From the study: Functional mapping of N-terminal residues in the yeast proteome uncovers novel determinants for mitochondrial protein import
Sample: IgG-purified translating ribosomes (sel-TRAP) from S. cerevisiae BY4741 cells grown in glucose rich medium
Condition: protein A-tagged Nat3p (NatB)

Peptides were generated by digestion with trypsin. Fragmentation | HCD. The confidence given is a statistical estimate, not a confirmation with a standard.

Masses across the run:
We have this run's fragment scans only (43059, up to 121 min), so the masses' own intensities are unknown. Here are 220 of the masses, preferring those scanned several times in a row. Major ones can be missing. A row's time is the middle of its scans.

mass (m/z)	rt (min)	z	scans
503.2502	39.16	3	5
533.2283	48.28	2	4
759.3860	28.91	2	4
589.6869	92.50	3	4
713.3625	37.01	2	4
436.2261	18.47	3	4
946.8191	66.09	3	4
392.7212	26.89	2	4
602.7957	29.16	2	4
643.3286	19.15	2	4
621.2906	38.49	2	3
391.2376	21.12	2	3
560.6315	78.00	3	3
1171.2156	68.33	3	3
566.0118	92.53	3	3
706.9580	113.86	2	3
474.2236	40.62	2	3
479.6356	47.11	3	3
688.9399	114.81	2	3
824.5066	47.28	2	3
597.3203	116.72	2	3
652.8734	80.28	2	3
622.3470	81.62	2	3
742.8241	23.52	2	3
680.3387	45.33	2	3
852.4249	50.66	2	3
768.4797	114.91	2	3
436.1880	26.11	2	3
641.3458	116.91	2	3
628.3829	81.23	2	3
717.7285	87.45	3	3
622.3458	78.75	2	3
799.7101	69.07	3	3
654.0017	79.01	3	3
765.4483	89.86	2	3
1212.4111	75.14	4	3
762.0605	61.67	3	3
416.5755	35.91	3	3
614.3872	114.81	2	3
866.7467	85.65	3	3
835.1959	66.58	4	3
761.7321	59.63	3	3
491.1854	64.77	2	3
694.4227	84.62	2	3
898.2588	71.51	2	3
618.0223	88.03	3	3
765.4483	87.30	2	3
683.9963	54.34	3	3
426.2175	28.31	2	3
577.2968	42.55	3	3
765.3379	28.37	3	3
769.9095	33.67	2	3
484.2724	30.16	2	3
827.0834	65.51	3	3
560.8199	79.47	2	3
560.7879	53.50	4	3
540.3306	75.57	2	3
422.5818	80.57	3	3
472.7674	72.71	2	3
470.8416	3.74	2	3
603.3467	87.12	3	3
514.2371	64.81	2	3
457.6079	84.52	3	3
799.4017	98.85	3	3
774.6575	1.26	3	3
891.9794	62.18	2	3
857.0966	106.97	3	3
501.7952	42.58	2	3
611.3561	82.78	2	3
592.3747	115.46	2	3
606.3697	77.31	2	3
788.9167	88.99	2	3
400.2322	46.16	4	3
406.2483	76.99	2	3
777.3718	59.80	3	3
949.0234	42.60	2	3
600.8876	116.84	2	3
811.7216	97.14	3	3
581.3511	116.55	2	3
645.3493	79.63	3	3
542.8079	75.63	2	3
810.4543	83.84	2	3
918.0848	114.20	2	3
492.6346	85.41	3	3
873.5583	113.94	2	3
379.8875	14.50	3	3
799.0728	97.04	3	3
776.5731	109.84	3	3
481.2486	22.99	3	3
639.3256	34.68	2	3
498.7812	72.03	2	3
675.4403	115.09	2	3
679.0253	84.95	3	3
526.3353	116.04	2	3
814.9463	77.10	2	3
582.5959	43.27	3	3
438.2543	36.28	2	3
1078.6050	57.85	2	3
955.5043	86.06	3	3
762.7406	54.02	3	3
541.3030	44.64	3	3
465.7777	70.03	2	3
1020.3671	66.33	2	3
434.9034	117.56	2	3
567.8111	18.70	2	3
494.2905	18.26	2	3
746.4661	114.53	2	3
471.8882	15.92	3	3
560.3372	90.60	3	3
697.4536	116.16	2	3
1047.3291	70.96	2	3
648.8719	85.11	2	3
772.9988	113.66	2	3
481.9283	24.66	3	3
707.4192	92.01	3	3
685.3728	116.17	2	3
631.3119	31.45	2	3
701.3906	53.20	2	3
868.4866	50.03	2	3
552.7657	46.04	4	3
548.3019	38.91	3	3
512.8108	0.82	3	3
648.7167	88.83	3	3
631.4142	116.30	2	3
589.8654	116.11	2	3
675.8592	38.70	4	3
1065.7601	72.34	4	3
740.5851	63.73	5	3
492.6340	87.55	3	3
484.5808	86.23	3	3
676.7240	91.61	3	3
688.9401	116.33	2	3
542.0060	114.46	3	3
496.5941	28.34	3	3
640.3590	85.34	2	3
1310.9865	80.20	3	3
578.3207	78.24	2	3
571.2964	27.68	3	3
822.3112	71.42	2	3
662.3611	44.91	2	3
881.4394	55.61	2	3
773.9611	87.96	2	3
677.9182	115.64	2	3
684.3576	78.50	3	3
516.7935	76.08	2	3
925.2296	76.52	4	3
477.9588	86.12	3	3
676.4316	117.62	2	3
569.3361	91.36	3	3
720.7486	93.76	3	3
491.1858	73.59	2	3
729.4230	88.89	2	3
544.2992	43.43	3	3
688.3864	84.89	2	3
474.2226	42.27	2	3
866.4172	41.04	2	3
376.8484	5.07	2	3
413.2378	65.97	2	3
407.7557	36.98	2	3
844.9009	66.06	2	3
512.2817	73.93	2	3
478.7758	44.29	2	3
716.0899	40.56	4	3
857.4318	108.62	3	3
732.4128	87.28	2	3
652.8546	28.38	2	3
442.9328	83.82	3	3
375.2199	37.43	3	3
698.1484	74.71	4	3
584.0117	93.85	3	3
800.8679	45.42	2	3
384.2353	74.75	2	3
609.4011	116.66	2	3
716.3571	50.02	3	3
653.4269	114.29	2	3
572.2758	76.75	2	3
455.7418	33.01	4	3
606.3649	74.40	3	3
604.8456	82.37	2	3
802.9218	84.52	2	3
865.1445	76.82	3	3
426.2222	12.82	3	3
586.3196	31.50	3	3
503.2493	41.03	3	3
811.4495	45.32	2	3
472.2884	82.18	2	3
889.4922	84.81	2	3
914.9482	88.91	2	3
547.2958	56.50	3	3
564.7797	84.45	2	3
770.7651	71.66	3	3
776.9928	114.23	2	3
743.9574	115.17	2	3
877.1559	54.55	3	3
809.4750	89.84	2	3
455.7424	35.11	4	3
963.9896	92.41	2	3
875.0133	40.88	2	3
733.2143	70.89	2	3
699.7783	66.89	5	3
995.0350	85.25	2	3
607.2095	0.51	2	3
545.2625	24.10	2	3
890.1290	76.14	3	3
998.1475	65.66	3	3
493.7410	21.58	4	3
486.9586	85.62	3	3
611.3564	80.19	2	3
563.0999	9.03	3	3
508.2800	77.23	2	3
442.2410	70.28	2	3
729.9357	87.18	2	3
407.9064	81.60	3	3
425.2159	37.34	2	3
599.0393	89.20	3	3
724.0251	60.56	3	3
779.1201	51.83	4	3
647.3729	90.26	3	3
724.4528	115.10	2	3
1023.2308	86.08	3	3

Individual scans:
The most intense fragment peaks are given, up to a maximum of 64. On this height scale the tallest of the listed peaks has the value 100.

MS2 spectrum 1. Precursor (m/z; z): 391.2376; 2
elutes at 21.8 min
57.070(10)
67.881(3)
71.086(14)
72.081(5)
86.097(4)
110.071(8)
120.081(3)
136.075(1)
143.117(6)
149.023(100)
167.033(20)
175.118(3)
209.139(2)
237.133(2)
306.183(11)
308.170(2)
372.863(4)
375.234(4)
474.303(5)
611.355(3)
Best hit: AVHVTVR
Certainty: 95%
Source protein: Large ribosomal subunit protein uL5A (RPL11A, P0C0W9) (or a close relative)
Identified fragments: 72.08 is V immonium | 110.07 is H immonium | 143.12 is a2 | 175.12 is y1 | 306.18 is y5 2+ | 308.17 is b3 | 375.23 is y3 | 474.30 is y4 | 611.36 is y5

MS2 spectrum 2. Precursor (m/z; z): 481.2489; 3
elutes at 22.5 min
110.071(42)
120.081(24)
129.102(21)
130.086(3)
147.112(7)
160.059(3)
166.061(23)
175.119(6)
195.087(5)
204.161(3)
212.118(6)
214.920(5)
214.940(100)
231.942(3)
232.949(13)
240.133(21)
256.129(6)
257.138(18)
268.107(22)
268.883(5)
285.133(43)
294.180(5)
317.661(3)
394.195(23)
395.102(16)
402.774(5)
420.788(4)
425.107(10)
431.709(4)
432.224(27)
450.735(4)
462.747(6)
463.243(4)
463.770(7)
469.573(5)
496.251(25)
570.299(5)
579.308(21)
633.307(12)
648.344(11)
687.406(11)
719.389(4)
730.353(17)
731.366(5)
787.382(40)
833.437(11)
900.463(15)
Best hit: FHGSLIGPHGTYR
Certainty: 99%
Source protein: Protein SCP160 (SCP160, P06105)
Identified fragments: 110.07 is H immonium | 120.08 is F immonium | 175.12 is y1 | 195.09 is int(HG) | 257.14 is a2 | 285.13 is b2 | 394.20 is y7 2+ | 432.22 is y12 3+ | 450.74 is y8 2+ | 496.25 is y4 | 570.30 is y11-H2O 2+ | 579.31 is y11 2+ | 633.31 is y5 | 730.35 is y6 | 787.38 is y7 | 900.46 is y8

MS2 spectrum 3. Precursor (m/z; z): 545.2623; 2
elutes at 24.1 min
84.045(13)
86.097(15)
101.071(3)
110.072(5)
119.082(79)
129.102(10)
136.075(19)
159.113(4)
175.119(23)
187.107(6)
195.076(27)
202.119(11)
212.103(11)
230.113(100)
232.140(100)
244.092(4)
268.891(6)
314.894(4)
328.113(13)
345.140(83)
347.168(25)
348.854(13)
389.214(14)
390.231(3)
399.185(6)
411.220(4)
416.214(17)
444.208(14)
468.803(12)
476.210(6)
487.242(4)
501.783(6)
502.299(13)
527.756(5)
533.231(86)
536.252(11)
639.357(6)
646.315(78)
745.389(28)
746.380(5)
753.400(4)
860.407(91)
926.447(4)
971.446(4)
Best hit: TQDVLGEN(+0.98)GR
Certainty: 99%
Source protein: Small ribosomal subunit protein uS3 (RPS3, P05750)
Identified fragments: 84.05 is E-H2O immonium | 86.10 is L/I immonium | 101.07 is Q immonium | 175.12 is y1 | 202.12 is a2 | 212.10 is b2-H2O | 230.11 is b2 | 232.14 is y2 | 244.09 is int(QD) | 328.11 is b3-NH3 | 345.14 is b3 | 347.17 is y3 | 416.21 is a4 | 444.21 is b4 | 476.21 is y4 | 533.23 is y5 | 536.25 is prec-H2O 2+ | 646.32 is y6 | 745.39 is y7 | 860.41 is y8 | 971.45 is y9-NH3

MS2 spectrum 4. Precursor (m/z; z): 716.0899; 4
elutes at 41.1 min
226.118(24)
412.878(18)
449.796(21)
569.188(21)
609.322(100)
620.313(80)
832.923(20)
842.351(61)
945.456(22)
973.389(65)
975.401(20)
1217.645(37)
Best hit: FHNSNNAGMPQNQGFPPQFKPYQGR
Certainty: 60%
Source protein: RNA-binding protein SRO9 (SRO9, P25567), if the peptide is right
Identified fragments: 226.12 is int(PQ) | 609.32 is y10 2+ | 620.31 is y5 | 842.35 is b8 | 973.39 is b9 | 1217.65 is y10

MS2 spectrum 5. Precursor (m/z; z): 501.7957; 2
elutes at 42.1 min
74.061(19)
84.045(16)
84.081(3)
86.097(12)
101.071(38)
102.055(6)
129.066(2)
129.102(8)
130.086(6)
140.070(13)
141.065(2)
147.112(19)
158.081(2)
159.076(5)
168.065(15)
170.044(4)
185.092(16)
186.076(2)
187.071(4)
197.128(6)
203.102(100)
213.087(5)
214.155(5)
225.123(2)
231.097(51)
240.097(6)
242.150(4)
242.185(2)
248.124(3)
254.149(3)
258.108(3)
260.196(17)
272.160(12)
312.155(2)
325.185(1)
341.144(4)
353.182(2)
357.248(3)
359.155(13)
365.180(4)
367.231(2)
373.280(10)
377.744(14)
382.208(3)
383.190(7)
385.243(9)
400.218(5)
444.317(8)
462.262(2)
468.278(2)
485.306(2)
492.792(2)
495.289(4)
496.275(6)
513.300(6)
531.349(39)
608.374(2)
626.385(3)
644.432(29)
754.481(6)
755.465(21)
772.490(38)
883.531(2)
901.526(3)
Best hit: TEQISALLK
Certainty: 99%
Source protein: N-terminal acetyltransferase B complex subunit MDM20 (MDM20, Q12387)
Identified fragments: 74.06 is a1 | 84.05 is E-H2O immonium | 84.08 is K-NH3 immonium | 86.10 is L/I immonium | 101.07 is Q immonium | 102.06 is E immonium | 129.10 is y1-H2O | 130.09 is y1-NH3 | 141.07 is int(SA-H2O) | 147.11 is y1 | 159.08 is int(SA) | 203.10 is a2 | 213.09 is b2-H2O | 214.16 is int(QI-CO) | 231.10 is b2 | 240.10 is int(EQ-H2O) | 242.15 is int(QI) | 242.19 is y2-H2O | 254.15 is int(ISA-H2O) | 258.11 is int(EQ) | 260.20 is y2 | 272.16 is int(ISA) | 341.14 is b3-H2O | 359.16 is b3 | 373.28 is y3 | 377.74 is y7-H2O 2+ | 385.24 is int(ISAL) | 400.22 is int(QISA) | 444.32 is y4 | 492.79 is prec-H2O 2+ | 531.35 is y5 | 644.43 is y6 | 754.48 is y7-H2O | 755.47 is y7-NH3 | 772.49 is y7 | 883.53 is y8-H2O | 901.53 is y8

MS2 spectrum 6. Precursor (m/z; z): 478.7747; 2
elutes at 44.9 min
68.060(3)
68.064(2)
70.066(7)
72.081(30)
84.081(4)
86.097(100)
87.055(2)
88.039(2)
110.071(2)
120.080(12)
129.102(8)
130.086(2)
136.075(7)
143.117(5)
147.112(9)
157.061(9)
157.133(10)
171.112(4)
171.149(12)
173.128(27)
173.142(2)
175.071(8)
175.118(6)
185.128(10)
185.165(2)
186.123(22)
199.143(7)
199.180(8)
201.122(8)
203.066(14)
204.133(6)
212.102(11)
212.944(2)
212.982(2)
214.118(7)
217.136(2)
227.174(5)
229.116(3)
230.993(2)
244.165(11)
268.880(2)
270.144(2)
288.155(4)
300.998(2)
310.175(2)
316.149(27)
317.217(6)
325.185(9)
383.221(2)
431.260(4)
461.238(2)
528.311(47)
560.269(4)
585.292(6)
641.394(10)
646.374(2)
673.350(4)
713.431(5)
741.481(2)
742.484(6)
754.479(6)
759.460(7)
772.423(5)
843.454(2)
Best hit: SDLLPNIGK
Certainty: 99%
Source protein: V-type proton ATPase subunit d (VMA6, P32366)
Identified fragments: 70.07 is P immonium | 84.08 is K-NH3 immonium | 86.10 is L/I immonium | 87.06 is N immonium | 88.04 is D immonium | 129.10 is y1-H2O | 130.09 is y1-NH3 | 143.12 is int(IG-CO) | 147.11 is y1 | 171.11 is int(IG) | 175.07 is a2 | 186.12 is y2-H2O | 199.18 is int(LL-CO) | 201.12 is int(DL-CO) | 203.07 is b2 | 204.13 is y2 | 212.10 is int(PN) | 227.17 is int(LL) | 229.12 is int(DL) | 288.16 is a3 | 316.15 is b3 | 317.22 is y3 | 325.19 is int(LPN) | 431.26 is y4 | 528.31 is y5 | 641.39 is y6 | 754.48 is y7

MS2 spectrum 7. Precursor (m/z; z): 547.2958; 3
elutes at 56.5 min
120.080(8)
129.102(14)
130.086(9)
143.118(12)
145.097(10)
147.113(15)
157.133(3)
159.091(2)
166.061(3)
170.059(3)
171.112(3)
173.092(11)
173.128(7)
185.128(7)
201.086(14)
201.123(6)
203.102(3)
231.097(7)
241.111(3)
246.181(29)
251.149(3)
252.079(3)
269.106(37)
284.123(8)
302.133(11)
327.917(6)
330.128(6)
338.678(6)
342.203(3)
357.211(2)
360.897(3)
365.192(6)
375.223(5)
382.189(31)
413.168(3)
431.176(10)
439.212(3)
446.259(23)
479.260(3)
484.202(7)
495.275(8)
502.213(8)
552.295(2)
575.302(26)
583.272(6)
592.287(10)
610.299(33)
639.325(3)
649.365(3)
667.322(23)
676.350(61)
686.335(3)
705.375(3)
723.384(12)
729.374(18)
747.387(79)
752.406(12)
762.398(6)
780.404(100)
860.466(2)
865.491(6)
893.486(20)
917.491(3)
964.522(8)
Best hit: MHLIDLGIATEAEVK
Certainty: 99%
Source protein: Pyruvate dehydrogenase E1 component subunit alpha, mitochondrial (PDA1, P16387)
Identified fragments: 129.10 is y1-H2O | 130.09 is y1-NH3 | 143.12 is int(LG-CO) | 145.10 is int(AT-CO) | 147.11 is y1 | 157.13 is int(IA-CO) | 171.11 is int(LG) | 173.09 is int(AT) | 185.13 is int(IA) | 201.09 is int(EA) | 203.10 is int(TE-CO) | 231.10 is int(TE) | 241.11 is a2 | 246.18 is y2 | 251.15 is int(HL) | 269.11 is b2 | 284.12 is int(ATE-H2O) | 302.13 is int(ATE) | 330.13 is int(EAE) | 338.68 is y6 2+ | 342.20 is int(LID) | 357.21 is y3-H2O | 365.19 is y7-H2O 2+ | 375.22 is y3 | 382.19 is b3 | 431.18 is int(TEAE) | 446.26 is y4 | 479.26 is int(HLID) | 495.28 is b4 | 575.30 is y5 | 592.29 is b5-H2O | 610.30 is b5 | 676.35 is y6 | 705.38 is b6-H2O | 723.38 is b6 | 729.37 is y7-H2O | 747.39 is y7 | 752.41 is a7 | 762.40 is b7-H2O | 780.40 is b7 | 860.47 is y8 | 865.49 is a8 | 893.49 is b8 | 917.49 is y9 | 964.52 is b9

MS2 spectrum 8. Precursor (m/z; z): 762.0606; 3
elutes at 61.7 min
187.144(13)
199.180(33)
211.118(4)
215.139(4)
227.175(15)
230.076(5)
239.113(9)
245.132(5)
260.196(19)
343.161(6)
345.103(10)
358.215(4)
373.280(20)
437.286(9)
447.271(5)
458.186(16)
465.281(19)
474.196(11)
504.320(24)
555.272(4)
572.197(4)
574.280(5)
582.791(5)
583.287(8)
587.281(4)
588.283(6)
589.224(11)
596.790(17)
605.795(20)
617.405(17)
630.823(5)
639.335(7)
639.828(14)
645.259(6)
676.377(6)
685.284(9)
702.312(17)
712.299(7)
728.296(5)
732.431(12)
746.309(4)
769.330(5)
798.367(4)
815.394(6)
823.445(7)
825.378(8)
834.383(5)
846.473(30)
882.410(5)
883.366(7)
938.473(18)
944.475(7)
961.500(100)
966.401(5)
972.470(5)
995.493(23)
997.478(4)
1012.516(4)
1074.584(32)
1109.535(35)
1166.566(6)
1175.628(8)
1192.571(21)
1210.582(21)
Best hit: IITHPNFN(+0.98)GNTLDNDIMLIK
Certainty: 99%
Source protein: Trypsin (P00761, Sus scrofa), a common contaminant
Identified fragments: 187.14 is y3 2+ | 199.18 is a2 | 211.12 is int(TH-CO) | 215.14 is int(IT) | 227.18 is b2 | 230.08 is int(DN) | 239.11 is int(TH) | 245.13 is int(IM) | 260.20 is y2 | 343.16 is int(LDN) | 345.10 is int(DND) | 358.22 is int(IML) | 373.28 is y3 | 437.29 is a4 | 447.27 is b4-H2O | 458.19 is int(LDND) | 465.28 is b4 | 474.20 is int(PNFN(+0.98)) | 504.32 is y4 | 555.27 is b10 2+ | 596.79 is b11-H2O 2+ | 605.80 is b11 2+ | 617.41 is y5 | 645.26 is int(PNFN(+0.98)GN) | 676.38 is b6 | 732.43 is y6 | 823.45 is b7 | 825.38 is b15-H2O 2+ | 834.38 is b15 2+ | 846.47 is y7 | 882.41 is b16-NH3 2+ | 938.47 is b8 | 944.48 is y8-NH3 | 961.50 is y8 | 995.49 is b9 | 1074.58 is y9 | 1109.54 is b10 | 1175.63 is y10 | 1192.57 is b11-H2O | 1210.58 is b11

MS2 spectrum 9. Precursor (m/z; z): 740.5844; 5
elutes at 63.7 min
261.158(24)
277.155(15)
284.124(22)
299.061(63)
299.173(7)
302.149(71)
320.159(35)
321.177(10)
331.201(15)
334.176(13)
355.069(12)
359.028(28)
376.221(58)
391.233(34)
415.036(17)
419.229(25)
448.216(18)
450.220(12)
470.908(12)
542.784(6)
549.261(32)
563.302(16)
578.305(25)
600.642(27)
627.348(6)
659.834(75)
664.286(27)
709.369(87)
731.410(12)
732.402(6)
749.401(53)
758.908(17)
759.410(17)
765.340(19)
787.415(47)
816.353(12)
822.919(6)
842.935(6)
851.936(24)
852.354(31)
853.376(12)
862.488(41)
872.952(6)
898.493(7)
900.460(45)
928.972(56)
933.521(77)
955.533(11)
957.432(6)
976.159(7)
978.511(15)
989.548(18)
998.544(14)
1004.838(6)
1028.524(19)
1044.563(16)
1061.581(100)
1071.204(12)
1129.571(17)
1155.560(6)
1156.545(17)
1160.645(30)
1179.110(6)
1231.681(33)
Best hit: VLYLGAASGTSVSHVSDVVGPEGVVYAVEFSHRPGR
Certainty: 90%
Source protein: rRNA 2'-O-methyltransferase fibrillarin (NOP1, P15646)
Identified fragments: 284.12 is int(GPE) | 334.18 is int(YLG) | 376.22 is b3 | 419.23 is int(GVVY) | 542.78 is y9 2+ | 578.31 is y10 2+ | 600.64 is y16 3+ | 659.83 is y11 2+ | 709.37 is y12 2+ | 758.91 is y13 2+ | 759.41 is y13 2+ 13C | 787.42 is y14 2+ | 822.92 is b17 2+ | 842.94 is y15-H2O 2+ | 851.94 is y15 2+ | 900.46 is y16 2+ | 928.97 is y17 2+ | 978.51 is y18 2+

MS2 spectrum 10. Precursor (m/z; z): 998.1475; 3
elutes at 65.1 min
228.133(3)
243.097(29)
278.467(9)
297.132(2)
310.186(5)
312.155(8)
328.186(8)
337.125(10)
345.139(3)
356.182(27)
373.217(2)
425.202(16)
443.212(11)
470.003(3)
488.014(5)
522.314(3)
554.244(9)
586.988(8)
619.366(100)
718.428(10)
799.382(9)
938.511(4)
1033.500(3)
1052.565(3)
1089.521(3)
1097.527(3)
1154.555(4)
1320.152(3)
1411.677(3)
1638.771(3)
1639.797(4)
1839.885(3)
Best hit: (+42.01)-AELSEQVQNLSINDNNENGYVPPHLR
Certainty: 90%
Source protein: ATP-dependent RNA helicase DED1 (DED1, P06634)
Identified fragments: 228.13 is int(QV) | 243.10 is b2 | 310.19 is y5 2+ | 328.19 is a3 | 345.14 is int(SEQ) | 356.18 is b3 | 425.20 is b4-H2O | 443.21 is b4 | 522.31 is y4 | 554.24 is b5-H2O | 619.37 is y5 | 718.43 is y6 | 799.38 is b7 | 938.51 is y8 | 1033.50 is y18 2+ | 1052.57 is y9 | 1097.53 is y19 2+ | 1154.56 is b10 | 1638.77 is y14

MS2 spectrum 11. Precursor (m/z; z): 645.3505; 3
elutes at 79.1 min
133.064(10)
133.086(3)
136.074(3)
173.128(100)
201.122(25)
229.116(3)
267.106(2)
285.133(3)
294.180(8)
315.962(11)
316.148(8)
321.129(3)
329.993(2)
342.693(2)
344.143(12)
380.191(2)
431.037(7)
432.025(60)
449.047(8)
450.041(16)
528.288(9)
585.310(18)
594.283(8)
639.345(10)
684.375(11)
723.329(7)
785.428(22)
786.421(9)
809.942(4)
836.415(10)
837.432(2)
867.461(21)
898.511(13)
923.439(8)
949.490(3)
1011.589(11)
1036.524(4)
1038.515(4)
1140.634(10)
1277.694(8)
Best hit: SIDDLIHEIITVGPHFK
Certainty: 99%
Source protein: Large ribosomal subunit protein uL30A (RPL7A, P05737) (or a close relative)
Identified fragments: 173.13 is a2 | 201.12 is b2 | 229.12 is int(ID) | 267.11 is int(HE) | 285.13 is int(HF) | 294.18 is y2 | 316.15 is b3 | 342.69 is y6 2+ | 344.14 is int(IDD) | 380.19 is int(IHE) | 528.29 is y4 | 585.31 is y5 | 639.35 is y11 2+ | 684.38 is y6 | 785.43 is y7 | 809.94 is y14 2+ | 867.46 is y15 2+ | 898.51 is y8 | 923.44 is b8 | 1011.59 is y9 | 1036.52 is b9 | 1140.63 is y10 | 1277.69 is y11

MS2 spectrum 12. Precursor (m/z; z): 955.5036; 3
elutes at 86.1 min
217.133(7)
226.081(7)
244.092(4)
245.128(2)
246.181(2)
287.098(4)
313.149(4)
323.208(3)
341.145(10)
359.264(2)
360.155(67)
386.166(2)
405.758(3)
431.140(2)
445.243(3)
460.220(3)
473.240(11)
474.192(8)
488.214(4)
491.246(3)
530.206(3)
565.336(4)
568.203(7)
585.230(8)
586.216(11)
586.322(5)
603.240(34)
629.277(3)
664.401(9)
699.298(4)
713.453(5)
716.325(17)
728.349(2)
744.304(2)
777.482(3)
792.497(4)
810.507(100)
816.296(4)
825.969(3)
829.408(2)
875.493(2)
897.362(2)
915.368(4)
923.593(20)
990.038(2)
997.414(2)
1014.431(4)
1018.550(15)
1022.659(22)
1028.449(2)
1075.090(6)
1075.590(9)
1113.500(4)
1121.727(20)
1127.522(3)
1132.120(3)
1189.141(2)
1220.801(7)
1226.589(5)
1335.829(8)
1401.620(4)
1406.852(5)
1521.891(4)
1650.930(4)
Best hit: (+42.01)-SNPFDLLGNDVEDADVVVLPPKEIVK
Certainty: 99%
Source protein: Suppressor protein STM1 (STM1, P39015)
Identified fragments: 217.13 is int(PF-CO) | 226.08 is b2-H2O | 244.09 is b2 | 245.13 is int(PF) | 246.18 is y2 | 287.10 is int(GND) | 313.15 is a3 | 323.21 is int(PPK) | 341.15 is b3 | 359.26 is y3 | 360.16 is int(PFD) | 386.17 is int(GNDV) | 405.76 is y7 2+ | 431.14 is int(EDAD) | 460.22 is a4 | 473.24 is int(PFDL) | 488.21 is b4 | 565.34 is int(PPKEI) | 585.23 is b5-H2O | 586.22 is b5-NH3 | 586.32 is int(PFDLL) | 603.24 is b5 | 664.40 is int(PPKEIV) | 699.30 is b6-NH3 | 713.45 is y6 | 716.33 is b6 | 792.50 is y7-H2O | 810.51 is y7 | 825.97 is y15 2+ | 829.41 is b7 | 923.59 is y8 | 990.04 is y18 2+ | 1018.55 is y19 2+ | 1022.66 is y9 | 1075.09 is y20 2+ | 1075.59 is y20 2+ 13C | 1121.73 is y10 | 1189.14 is y22 2+ | 1220.80 is y11 | 1335.83 is y12 | 1406.85 is y13 | 1521.89 is y14 | 1650.93 is y15

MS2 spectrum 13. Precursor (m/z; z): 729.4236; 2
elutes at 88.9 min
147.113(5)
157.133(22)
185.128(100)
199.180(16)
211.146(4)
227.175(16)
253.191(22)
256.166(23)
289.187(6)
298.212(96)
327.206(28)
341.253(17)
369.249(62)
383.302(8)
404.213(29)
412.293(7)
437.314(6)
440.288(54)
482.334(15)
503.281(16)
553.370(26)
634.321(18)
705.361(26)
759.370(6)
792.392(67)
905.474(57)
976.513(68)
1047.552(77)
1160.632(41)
Best hit: IAILAAISAMVDAAK
Certainty: 99%
Source protein: Elongation factor 3A (YEF3, P16521)
Identified fragments: 147.11 is y1 | 157.13 is a2 | 185.13 is b2 | 199.18 is int(IL-CO) | 227.18 is int(IL) | 256.17 is int(LAA) | 289.19 is y3 | 298.21 is b3 | 369.25 is int(AILA) | 404.21 is y4 | 482.33 is b5 | 503.28 is y5 | 553.37 is b6 | 634.32 is y6 | 705.36 is y7 | 792.39 is y8 | 905.47 is y9 | 976.51 is y10 | 1047.55 is y11 | 1160.63 is y12

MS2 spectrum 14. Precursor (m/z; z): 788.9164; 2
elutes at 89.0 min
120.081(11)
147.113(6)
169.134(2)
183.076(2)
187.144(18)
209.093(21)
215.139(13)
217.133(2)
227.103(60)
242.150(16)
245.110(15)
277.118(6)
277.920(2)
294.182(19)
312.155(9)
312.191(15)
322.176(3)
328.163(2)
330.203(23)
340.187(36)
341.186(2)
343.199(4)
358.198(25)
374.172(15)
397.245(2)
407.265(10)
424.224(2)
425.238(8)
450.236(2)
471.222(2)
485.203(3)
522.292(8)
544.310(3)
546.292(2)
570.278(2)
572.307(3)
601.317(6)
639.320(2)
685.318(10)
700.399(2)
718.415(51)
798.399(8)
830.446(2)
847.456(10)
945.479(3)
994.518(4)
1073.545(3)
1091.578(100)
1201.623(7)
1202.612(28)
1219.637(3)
Best hit: (+42.01)-TTIQPFEPVDLFK
Certainty: 99%
Source protein: N-terminal acetyltransferase B complex catalytic subunit NAT3 (NAT3, Q06504)
Identified fragments: 120.08 is F immonium | 147.11 is y1 | 187.14 is int(TI-CO) | 215.14 is int(TI) | 227.10 is b2-H2O | 242.15 is int(IQ) | 245.11 is b2 | 277.12 is int(FE) | 294.18 is y2 | 312.16 is int(PVD) | 330.20 is a3 | 340.19 is b3-H2O | 343.20 is int(TIQ) | 358.20 is b3 | 374.17 is int(PFE) | 407.27 is y3 | 425.24 is int(PVDL) | 471.22 is int(PFEP) | 522.29 is y4 | 546.29 is y9 2+ | 572.31 is int(PVDLF) | 601.32 is y10-H2O 2+ | 685.32 is int(PFEPVD) | 700.40 is y6-H2O | 718.42 is y6 | 847.46 is y7 | 994.52 is y8 | 1091.58 is y9 | 1201.62 is y10-H2O | 1202.61 is y10-NH3 | 1219.64 is y10

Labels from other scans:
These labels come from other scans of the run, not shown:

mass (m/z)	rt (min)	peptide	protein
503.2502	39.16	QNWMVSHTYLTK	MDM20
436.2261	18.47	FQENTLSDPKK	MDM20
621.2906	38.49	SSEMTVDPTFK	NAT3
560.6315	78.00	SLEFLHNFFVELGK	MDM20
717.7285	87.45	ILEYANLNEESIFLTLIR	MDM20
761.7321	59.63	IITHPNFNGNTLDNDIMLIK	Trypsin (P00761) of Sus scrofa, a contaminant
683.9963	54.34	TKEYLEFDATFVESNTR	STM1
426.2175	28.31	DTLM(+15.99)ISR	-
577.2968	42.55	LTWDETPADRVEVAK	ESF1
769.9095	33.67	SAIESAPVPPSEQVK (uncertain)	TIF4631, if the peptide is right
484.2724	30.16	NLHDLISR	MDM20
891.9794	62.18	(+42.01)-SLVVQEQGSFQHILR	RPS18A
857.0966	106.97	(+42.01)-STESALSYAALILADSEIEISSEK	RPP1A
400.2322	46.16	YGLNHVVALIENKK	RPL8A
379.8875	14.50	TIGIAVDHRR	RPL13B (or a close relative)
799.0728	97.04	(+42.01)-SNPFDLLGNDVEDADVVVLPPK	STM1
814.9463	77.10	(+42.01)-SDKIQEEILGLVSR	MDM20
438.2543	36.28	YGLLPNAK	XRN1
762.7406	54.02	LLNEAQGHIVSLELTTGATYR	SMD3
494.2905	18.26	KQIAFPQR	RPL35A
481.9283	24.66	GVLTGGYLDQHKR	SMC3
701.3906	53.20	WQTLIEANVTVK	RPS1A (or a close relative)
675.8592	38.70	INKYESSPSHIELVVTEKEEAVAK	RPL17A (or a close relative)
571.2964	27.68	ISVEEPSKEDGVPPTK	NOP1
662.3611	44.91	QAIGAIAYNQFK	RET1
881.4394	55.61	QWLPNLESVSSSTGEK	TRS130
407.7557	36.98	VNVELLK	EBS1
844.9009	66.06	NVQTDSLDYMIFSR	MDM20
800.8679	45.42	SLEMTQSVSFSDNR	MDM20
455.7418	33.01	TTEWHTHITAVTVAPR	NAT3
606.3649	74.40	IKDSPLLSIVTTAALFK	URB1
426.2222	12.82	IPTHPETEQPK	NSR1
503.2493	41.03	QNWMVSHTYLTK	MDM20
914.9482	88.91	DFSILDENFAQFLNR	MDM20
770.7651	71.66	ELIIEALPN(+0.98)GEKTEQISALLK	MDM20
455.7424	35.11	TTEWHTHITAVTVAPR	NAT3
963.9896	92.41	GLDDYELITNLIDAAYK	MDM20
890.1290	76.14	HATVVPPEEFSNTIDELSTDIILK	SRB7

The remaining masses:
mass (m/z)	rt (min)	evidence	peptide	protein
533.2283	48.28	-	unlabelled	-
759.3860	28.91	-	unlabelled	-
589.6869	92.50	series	probably an ethoxylated polymer, in a series with steps of C2H4O	-
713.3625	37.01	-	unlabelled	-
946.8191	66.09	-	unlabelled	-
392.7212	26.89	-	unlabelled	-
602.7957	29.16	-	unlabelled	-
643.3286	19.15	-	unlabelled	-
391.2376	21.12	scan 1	AVHVTVR	RPL11A (or a close relative)
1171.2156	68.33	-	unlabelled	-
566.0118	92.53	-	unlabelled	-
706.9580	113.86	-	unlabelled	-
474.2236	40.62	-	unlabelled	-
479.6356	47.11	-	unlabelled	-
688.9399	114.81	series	probably an ethoxylated polymer, in a series with steps of C2H4O	-
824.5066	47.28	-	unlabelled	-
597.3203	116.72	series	probably an ethoxylated polymer, in a series with steps of C2H4O	-
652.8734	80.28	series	probably an ethoxylated polymer, in a series with steps of C2H4O	-
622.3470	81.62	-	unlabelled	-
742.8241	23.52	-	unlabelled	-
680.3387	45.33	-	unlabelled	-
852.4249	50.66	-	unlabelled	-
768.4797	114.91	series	probably an ethoxylated polymer, in a series with steps of C2H4O	-
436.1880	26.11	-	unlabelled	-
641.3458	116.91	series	probably an ethoxylated polymer, in a series with steps of C2H4O	-
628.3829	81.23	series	probably an ethoxylated polymer, in a series with steps of C2H4O	-
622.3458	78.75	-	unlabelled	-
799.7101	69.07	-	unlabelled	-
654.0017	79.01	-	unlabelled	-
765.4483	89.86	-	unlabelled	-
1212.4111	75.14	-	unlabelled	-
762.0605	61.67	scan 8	IITHPNFN(+0.98)GNTLDNDIMLIK	Trypsin (P00761) of Sus scrofa, a contaminant
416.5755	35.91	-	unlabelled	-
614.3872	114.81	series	probably an ethoxylated polymer, in a series with steps of C2H4O	-
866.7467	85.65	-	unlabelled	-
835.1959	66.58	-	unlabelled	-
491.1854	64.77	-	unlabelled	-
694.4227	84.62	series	probably an ethoxylated polymer, in a series with steps of C2H4O	-
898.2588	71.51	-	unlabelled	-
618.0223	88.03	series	probably an ethoxylated polymer, in a series with steps of C2H4O	-
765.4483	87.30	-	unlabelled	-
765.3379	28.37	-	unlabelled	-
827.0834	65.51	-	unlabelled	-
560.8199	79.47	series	probably an ethoxylated polymer, in a series with steps of C2H4O	-
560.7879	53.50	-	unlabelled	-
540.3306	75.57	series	probably an ethoxylated polymer, in a series with steps of C2H4O	-
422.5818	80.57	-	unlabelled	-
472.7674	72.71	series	probably an ethoxylated polymer, in a series with steps of C2H4O	-
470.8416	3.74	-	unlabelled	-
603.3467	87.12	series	probably an ethoxylated polymer, in a series with steps of C2H4O	-
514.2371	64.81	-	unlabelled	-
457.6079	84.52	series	probably an ethoxylated polymer, in a series with steps of C2H4O	-
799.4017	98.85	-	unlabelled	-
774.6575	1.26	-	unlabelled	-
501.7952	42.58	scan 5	TEQISALLK	MDM20
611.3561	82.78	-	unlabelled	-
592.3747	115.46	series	probably an ethoxylated polymer, in a series with steps of C2H4O	-
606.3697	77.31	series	probably an ethoxylated polymer, in a series with steps of C2H4O	-
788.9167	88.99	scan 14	(+42.01)-TTIQPFEPVDLFK	NAT3
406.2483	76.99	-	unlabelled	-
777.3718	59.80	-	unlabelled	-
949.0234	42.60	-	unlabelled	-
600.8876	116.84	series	probably an ethoxylated polymer, in a series with steps of C2H4O	-
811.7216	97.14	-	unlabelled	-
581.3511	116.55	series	probably an ethoxylated polymer, in a series with steps of C2H4O	-
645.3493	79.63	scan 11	SIDDLIHEIITVGPHFK	RPL7A (or a close relative)
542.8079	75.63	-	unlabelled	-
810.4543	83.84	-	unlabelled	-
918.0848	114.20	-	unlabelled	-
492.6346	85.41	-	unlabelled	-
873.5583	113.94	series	probably an ethoxylated polymer, in a series with steps of C2H4O	-
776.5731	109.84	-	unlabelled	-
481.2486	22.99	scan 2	FHGSLIGPHGTYR	SCP160
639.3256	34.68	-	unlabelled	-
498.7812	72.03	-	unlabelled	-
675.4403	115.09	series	probably an ethoxylated polymer, in a series with steps of C2H4O	-
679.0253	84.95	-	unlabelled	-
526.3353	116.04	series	probably an ethoxylated polymer, in a series with steps of C2H4O	-
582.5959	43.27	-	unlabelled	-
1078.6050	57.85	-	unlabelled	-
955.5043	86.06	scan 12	(+42.01)-SNPFDLLGNDVEDADVVVLPPKEIVK	STM1
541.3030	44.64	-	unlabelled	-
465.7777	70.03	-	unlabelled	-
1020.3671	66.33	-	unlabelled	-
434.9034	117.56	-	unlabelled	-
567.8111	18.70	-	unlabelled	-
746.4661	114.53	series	probably an ethoxylated polymer, in a series with steps of C2H4O	-
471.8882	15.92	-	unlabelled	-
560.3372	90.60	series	probably an ethoxylated polymer, in a series with steps of C2H4O	-
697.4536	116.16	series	probably an ethoxylated polymer, in a series with steps of C2H4O	-
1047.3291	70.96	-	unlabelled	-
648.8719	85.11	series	probably an ethoxylated polymer, in a series with steps of C2H4O	-
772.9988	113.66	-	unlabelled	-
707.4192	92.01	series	probably an ethoxylated polymer, in a series with steps of C2H4O	-
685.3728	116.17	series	probably an ethoxylated polymer, in a series with steps of C2H4O	-
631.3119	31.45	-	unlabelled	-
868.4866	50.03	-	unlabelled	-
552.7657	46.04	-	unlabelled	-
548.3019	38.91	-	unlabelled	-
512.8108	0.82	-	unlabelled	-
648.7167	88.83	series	probably an ethoxylated polymer, in a series with steps of C2H4O	-
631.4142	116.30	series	probably an ethoxylated polymer, in a series with steps of C2H4O	-
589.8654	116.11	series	probably an ethoxylated polymer, in a series with steps of C2H4O	-
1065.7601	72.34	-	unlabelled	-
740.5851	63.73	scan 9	VLYLGAASGTSVSHVSDVVGPEGVVYAVEFSHRPGR	NOP1
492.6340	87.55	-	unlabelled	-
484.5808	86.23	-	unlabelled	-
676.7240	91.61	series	probably an ethoxylated polymer, in a series with steps of C2H4O	-
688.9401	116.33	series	probably an ethoxylated polymer, in a series with steps of C2H4O	-
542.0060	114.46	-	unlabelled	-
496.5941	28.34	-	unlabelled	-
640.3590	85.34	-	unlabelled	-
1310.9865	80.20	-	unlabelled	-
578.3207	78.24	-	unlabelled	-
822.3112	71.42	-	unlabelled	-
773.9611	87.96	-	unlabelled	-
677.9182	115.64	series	probably an ethoxylated polymer, in a series with steps of C2H4O	-
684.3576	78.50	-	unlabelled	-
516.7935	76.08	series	probably an ethoxylated polymer, in a series with steps of C2H4O	-
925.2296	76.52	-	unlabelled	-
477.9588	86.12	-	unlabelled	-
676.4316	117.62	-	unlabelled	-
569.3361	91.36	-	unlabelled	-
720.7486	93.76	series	probably an ethoxylated polymer, in a series with steps of C2H4O	-
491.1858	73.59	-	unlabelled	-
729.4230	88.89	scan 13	IAILAAISAMVDAAK	YEF3
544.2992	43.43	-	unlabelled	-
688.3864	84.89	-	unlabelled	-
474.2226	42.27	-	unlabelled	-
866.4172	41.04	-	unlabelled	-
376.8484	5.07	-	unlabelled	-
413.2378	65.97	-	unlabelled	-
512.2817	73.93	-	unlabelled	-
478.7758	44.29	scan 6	SDLLPNIGK	VMA6
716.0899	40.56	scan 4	FHNSNNAGMPQNQGFPPQFKPYQGR (uncertain)	SRO9, if the peptide is right
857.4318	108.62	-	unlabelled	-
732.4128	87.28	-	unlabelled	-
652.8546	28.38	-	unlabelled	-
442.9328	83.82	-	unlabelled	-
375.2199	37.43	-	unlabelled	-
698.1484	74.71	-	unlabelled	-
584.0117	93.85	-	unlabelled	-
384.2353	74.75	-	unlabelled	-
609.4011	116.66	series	probably an ethoxylated polymer, in a series with steps of C2H4O	-
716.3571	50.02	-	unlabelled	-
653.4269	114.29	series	probably an ethoxylated polymer, in a series with steps of C2H4O	-
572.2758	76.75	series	probably an ethoxylated polymer, in a series with steps of C2H4O	-
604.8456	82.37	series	probably an ethoxylated polymer, in a series with steps of C2H4O	-
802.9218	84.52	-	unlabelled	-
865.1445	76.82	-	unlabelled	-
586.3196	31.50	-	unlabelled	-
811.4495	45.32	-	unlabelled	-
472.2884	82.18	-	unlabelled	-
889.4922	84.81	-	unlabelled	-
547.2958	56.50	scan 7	MHLIDLGIATEAEVK	PDA1
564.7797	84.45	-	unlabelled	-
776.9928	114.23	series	probably an ethoxylated polymer, in a series with steps of C2H4O	-
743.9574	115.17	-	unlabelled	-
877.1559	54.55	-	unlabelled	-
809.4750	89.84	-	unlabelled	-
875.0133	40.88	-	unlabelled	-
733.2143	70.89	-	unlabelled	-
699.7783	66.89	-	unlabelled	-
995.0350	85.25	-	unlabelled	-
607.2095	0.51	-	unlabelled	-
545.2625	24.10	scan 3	TQDVLGEN(+0.98)GR	RPS3
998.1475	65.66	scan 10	(+42.01)-AELSEQVQNLSINDNNENGYVPPHLR	DED1
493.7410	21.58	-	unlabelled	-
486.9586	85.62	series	probably an ethoxylated polymer, in a series with steps of C2H4O	-
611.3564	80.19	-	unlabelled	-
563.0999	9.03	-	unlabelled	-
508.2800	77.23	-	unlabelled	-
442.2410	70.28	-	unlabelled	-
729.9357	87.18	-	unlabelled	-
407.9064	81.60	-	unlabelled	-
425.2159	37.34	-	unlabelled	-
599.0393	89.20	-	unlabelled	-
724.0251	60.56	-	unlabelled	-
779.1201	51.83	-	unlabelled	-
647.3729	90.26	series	probably an ethoxylated polymer, in a series with steps of C2H4O	-
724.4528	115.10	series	probably an ethoxylated polymer, in a series with steps of C2H4O	-
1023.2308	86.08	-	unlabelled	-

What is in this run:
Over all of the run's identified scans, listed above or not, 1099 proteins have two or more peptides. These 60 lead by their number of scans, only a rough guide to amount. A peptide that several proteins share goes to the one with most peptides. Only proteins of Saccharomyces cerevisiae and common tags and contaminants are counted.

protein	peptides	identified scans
N-terminal acetyltransferase B complex subunit MDM20 (MDM20, Q12387)	73	208
Small ribosomal subunit protein RACK1 (ASC1, P38011)	39	109
rRNA biogenesis protein RRP5 (RRP5, Q05022)	79	102
Polyadenylate-binding protein, cytoplasmic and nuclear (PAB1, P04147)	38	102
Large ribosomal subunit protein uL3 (RPL3, P14126)	27	91
Transposon Ty1-ER1 Gag-Pol polyprotein (TY1B-ER1, Q03612) (or a close relative)	57	88
Large ribosomal subunit protein uL4A (RPL4A, P10664)	26	85
Protein SCP160 (SCP160, P06105)	59	81
Ribosome-associated molecular chaperone SSB2 (SSB2, P40150)	34	79
Nuclear segregation protein BFR1 (BFR1, P38934)	42	76
Large ribosomal subunit protein uL30A (RPL7A, P05737) (or a close relative)	20	72
Elongation factor 1-alpha (TEF1, P02994)	18	71
Elongation factor 3A (YEF3, P16521)	45	70
Clustered mitochondria protein 1 (CLU1, Q03690)	50	68
DNA-directed RNA polymerase I subunit RPA190 (RPA190, P10964)	49	66
5'-3' exoribonuclease 1 (XRN1, P22147)	47	64
N-terminal acetyltransferase B complex catalytic subunit NAT3 (NAT3, Q06504)	18	64
Large ribosomal subunit protein eL8B (RPL8B, P29453)	22	60
H/ACA ribonucleoprotein complex subunit CBF5 (CBF5, P33322)	24	59
rRNA 2'-O-methyltransferase fibrillarin (NOP1, P15646)	20	59
Large ribosomal subunit protein uL2B (RPL2B, P0CX46)	16	58
Inosine-5'-monophosphate dehydrogenase 3 (IMD3, P50095)	25	57
Small ribosomal subunit protein eS1A (RPS1A, P33442)	20	56
Small ribosomal subunit protein eS4B (RPS4B, P0CX36)	20	54
C-1-tetrahydrofolate synthase, cytoplasmic (ADE3, P07245)	37	53
Ribosome-associated complex subunit SSZ1 (SSZ1, P38788)	31	50
1,3-beta-glucan synthase component FKS1 (FKS1, P38631)	37	48
Nucleolar protein 56 (NOP56, Q12460)	26	48
Nucleolar protein 58 (NOP58, Q12499)	25	47
U3 small nucleolar RNA-associated protein 20 (UTP20, P35194)	42	46
Small ribosomal subunit protein uS5 (RPS2, P25443)	16	46
Trypsin (P00761, Sus scrofa), a common contaminant	9	46
Nucleolar pre-ribosomal-associated protein 1 (URB1, P34241)	40	45
ATP-dependent 6-phosphofructokinase subunit alpha (PFK1, P16861)	39	45
Large ribosomal subunit protein uL16 (RPL10, P41805)	15	45
Tricalbin-3 (TCB3, Q03640)	39	44
Immunoglobulin G-binding protein A (spa, P38507, Staphylococcus aureus), a common contaminant	19	44
U3 small nucleolar RNA-associated protein 10 (UTP10, P42945)	40	43
U3 small nucleolar RNA-associated protein 22 (UTP22, P53254)	35	43
Elongation factor 2 (EFT1, P32324)	36	42
[NU+] prion formation protein 1 (NEW1, Q08972)	35	42
ATP-dependent RNA helicase DED1 (DED1, P06634)	26	42
Acetyl-CoA carboxylase (ACC1, Q00955)	39	41
Multifunctional protein URA2 (URA2, P07259)	36	41
DNA-directed RNA polymerase I subunit RPA135 (RPA135, P22138)	32	41
Small ribosomal subunit protein uS3 (RPS3, P05750)	18	41
Small ribosomal subunit protein uS7 (RPS5, P26783)	18	41
Phosphoglycerate mutase 1 (GPM1, P00950)	16	41
Large ribosomal subunit protein uL15 (RPL28, P02406)	12	41
GTPase-activating protein BEM2/IPL2 (BEM2, P39960)	36	40
ATP-dependent 6-phosphofructokinase subunit beta (PFK2, P16862)	30	40
Small ribosomal subunit protein eS12 (RPS12, P48589)	13	40
Heat shock protein SSA2 (SSA2, P10592)	26	39
Small ribosomal subunit protein uS2B (RPS0B, P46654) (or a close relative)	16	39
Fatty acid synthase subunit beta (FAS1, P07149)	34	38
COPII coat assembly protein SEC16 (SEC16, P48415)	33	37
Myosin-2 (MYO2, P19524)	32	37
Plasma membrane ATPase 1 (PMA1, P05030)	24	37
Keratin, type I cytoskeletal 9 (KRT9, P35527, Homo sapiens), a common contaminant	22	37
Nuclear localization sequence-binding protein (NSR1, P27476)	18	37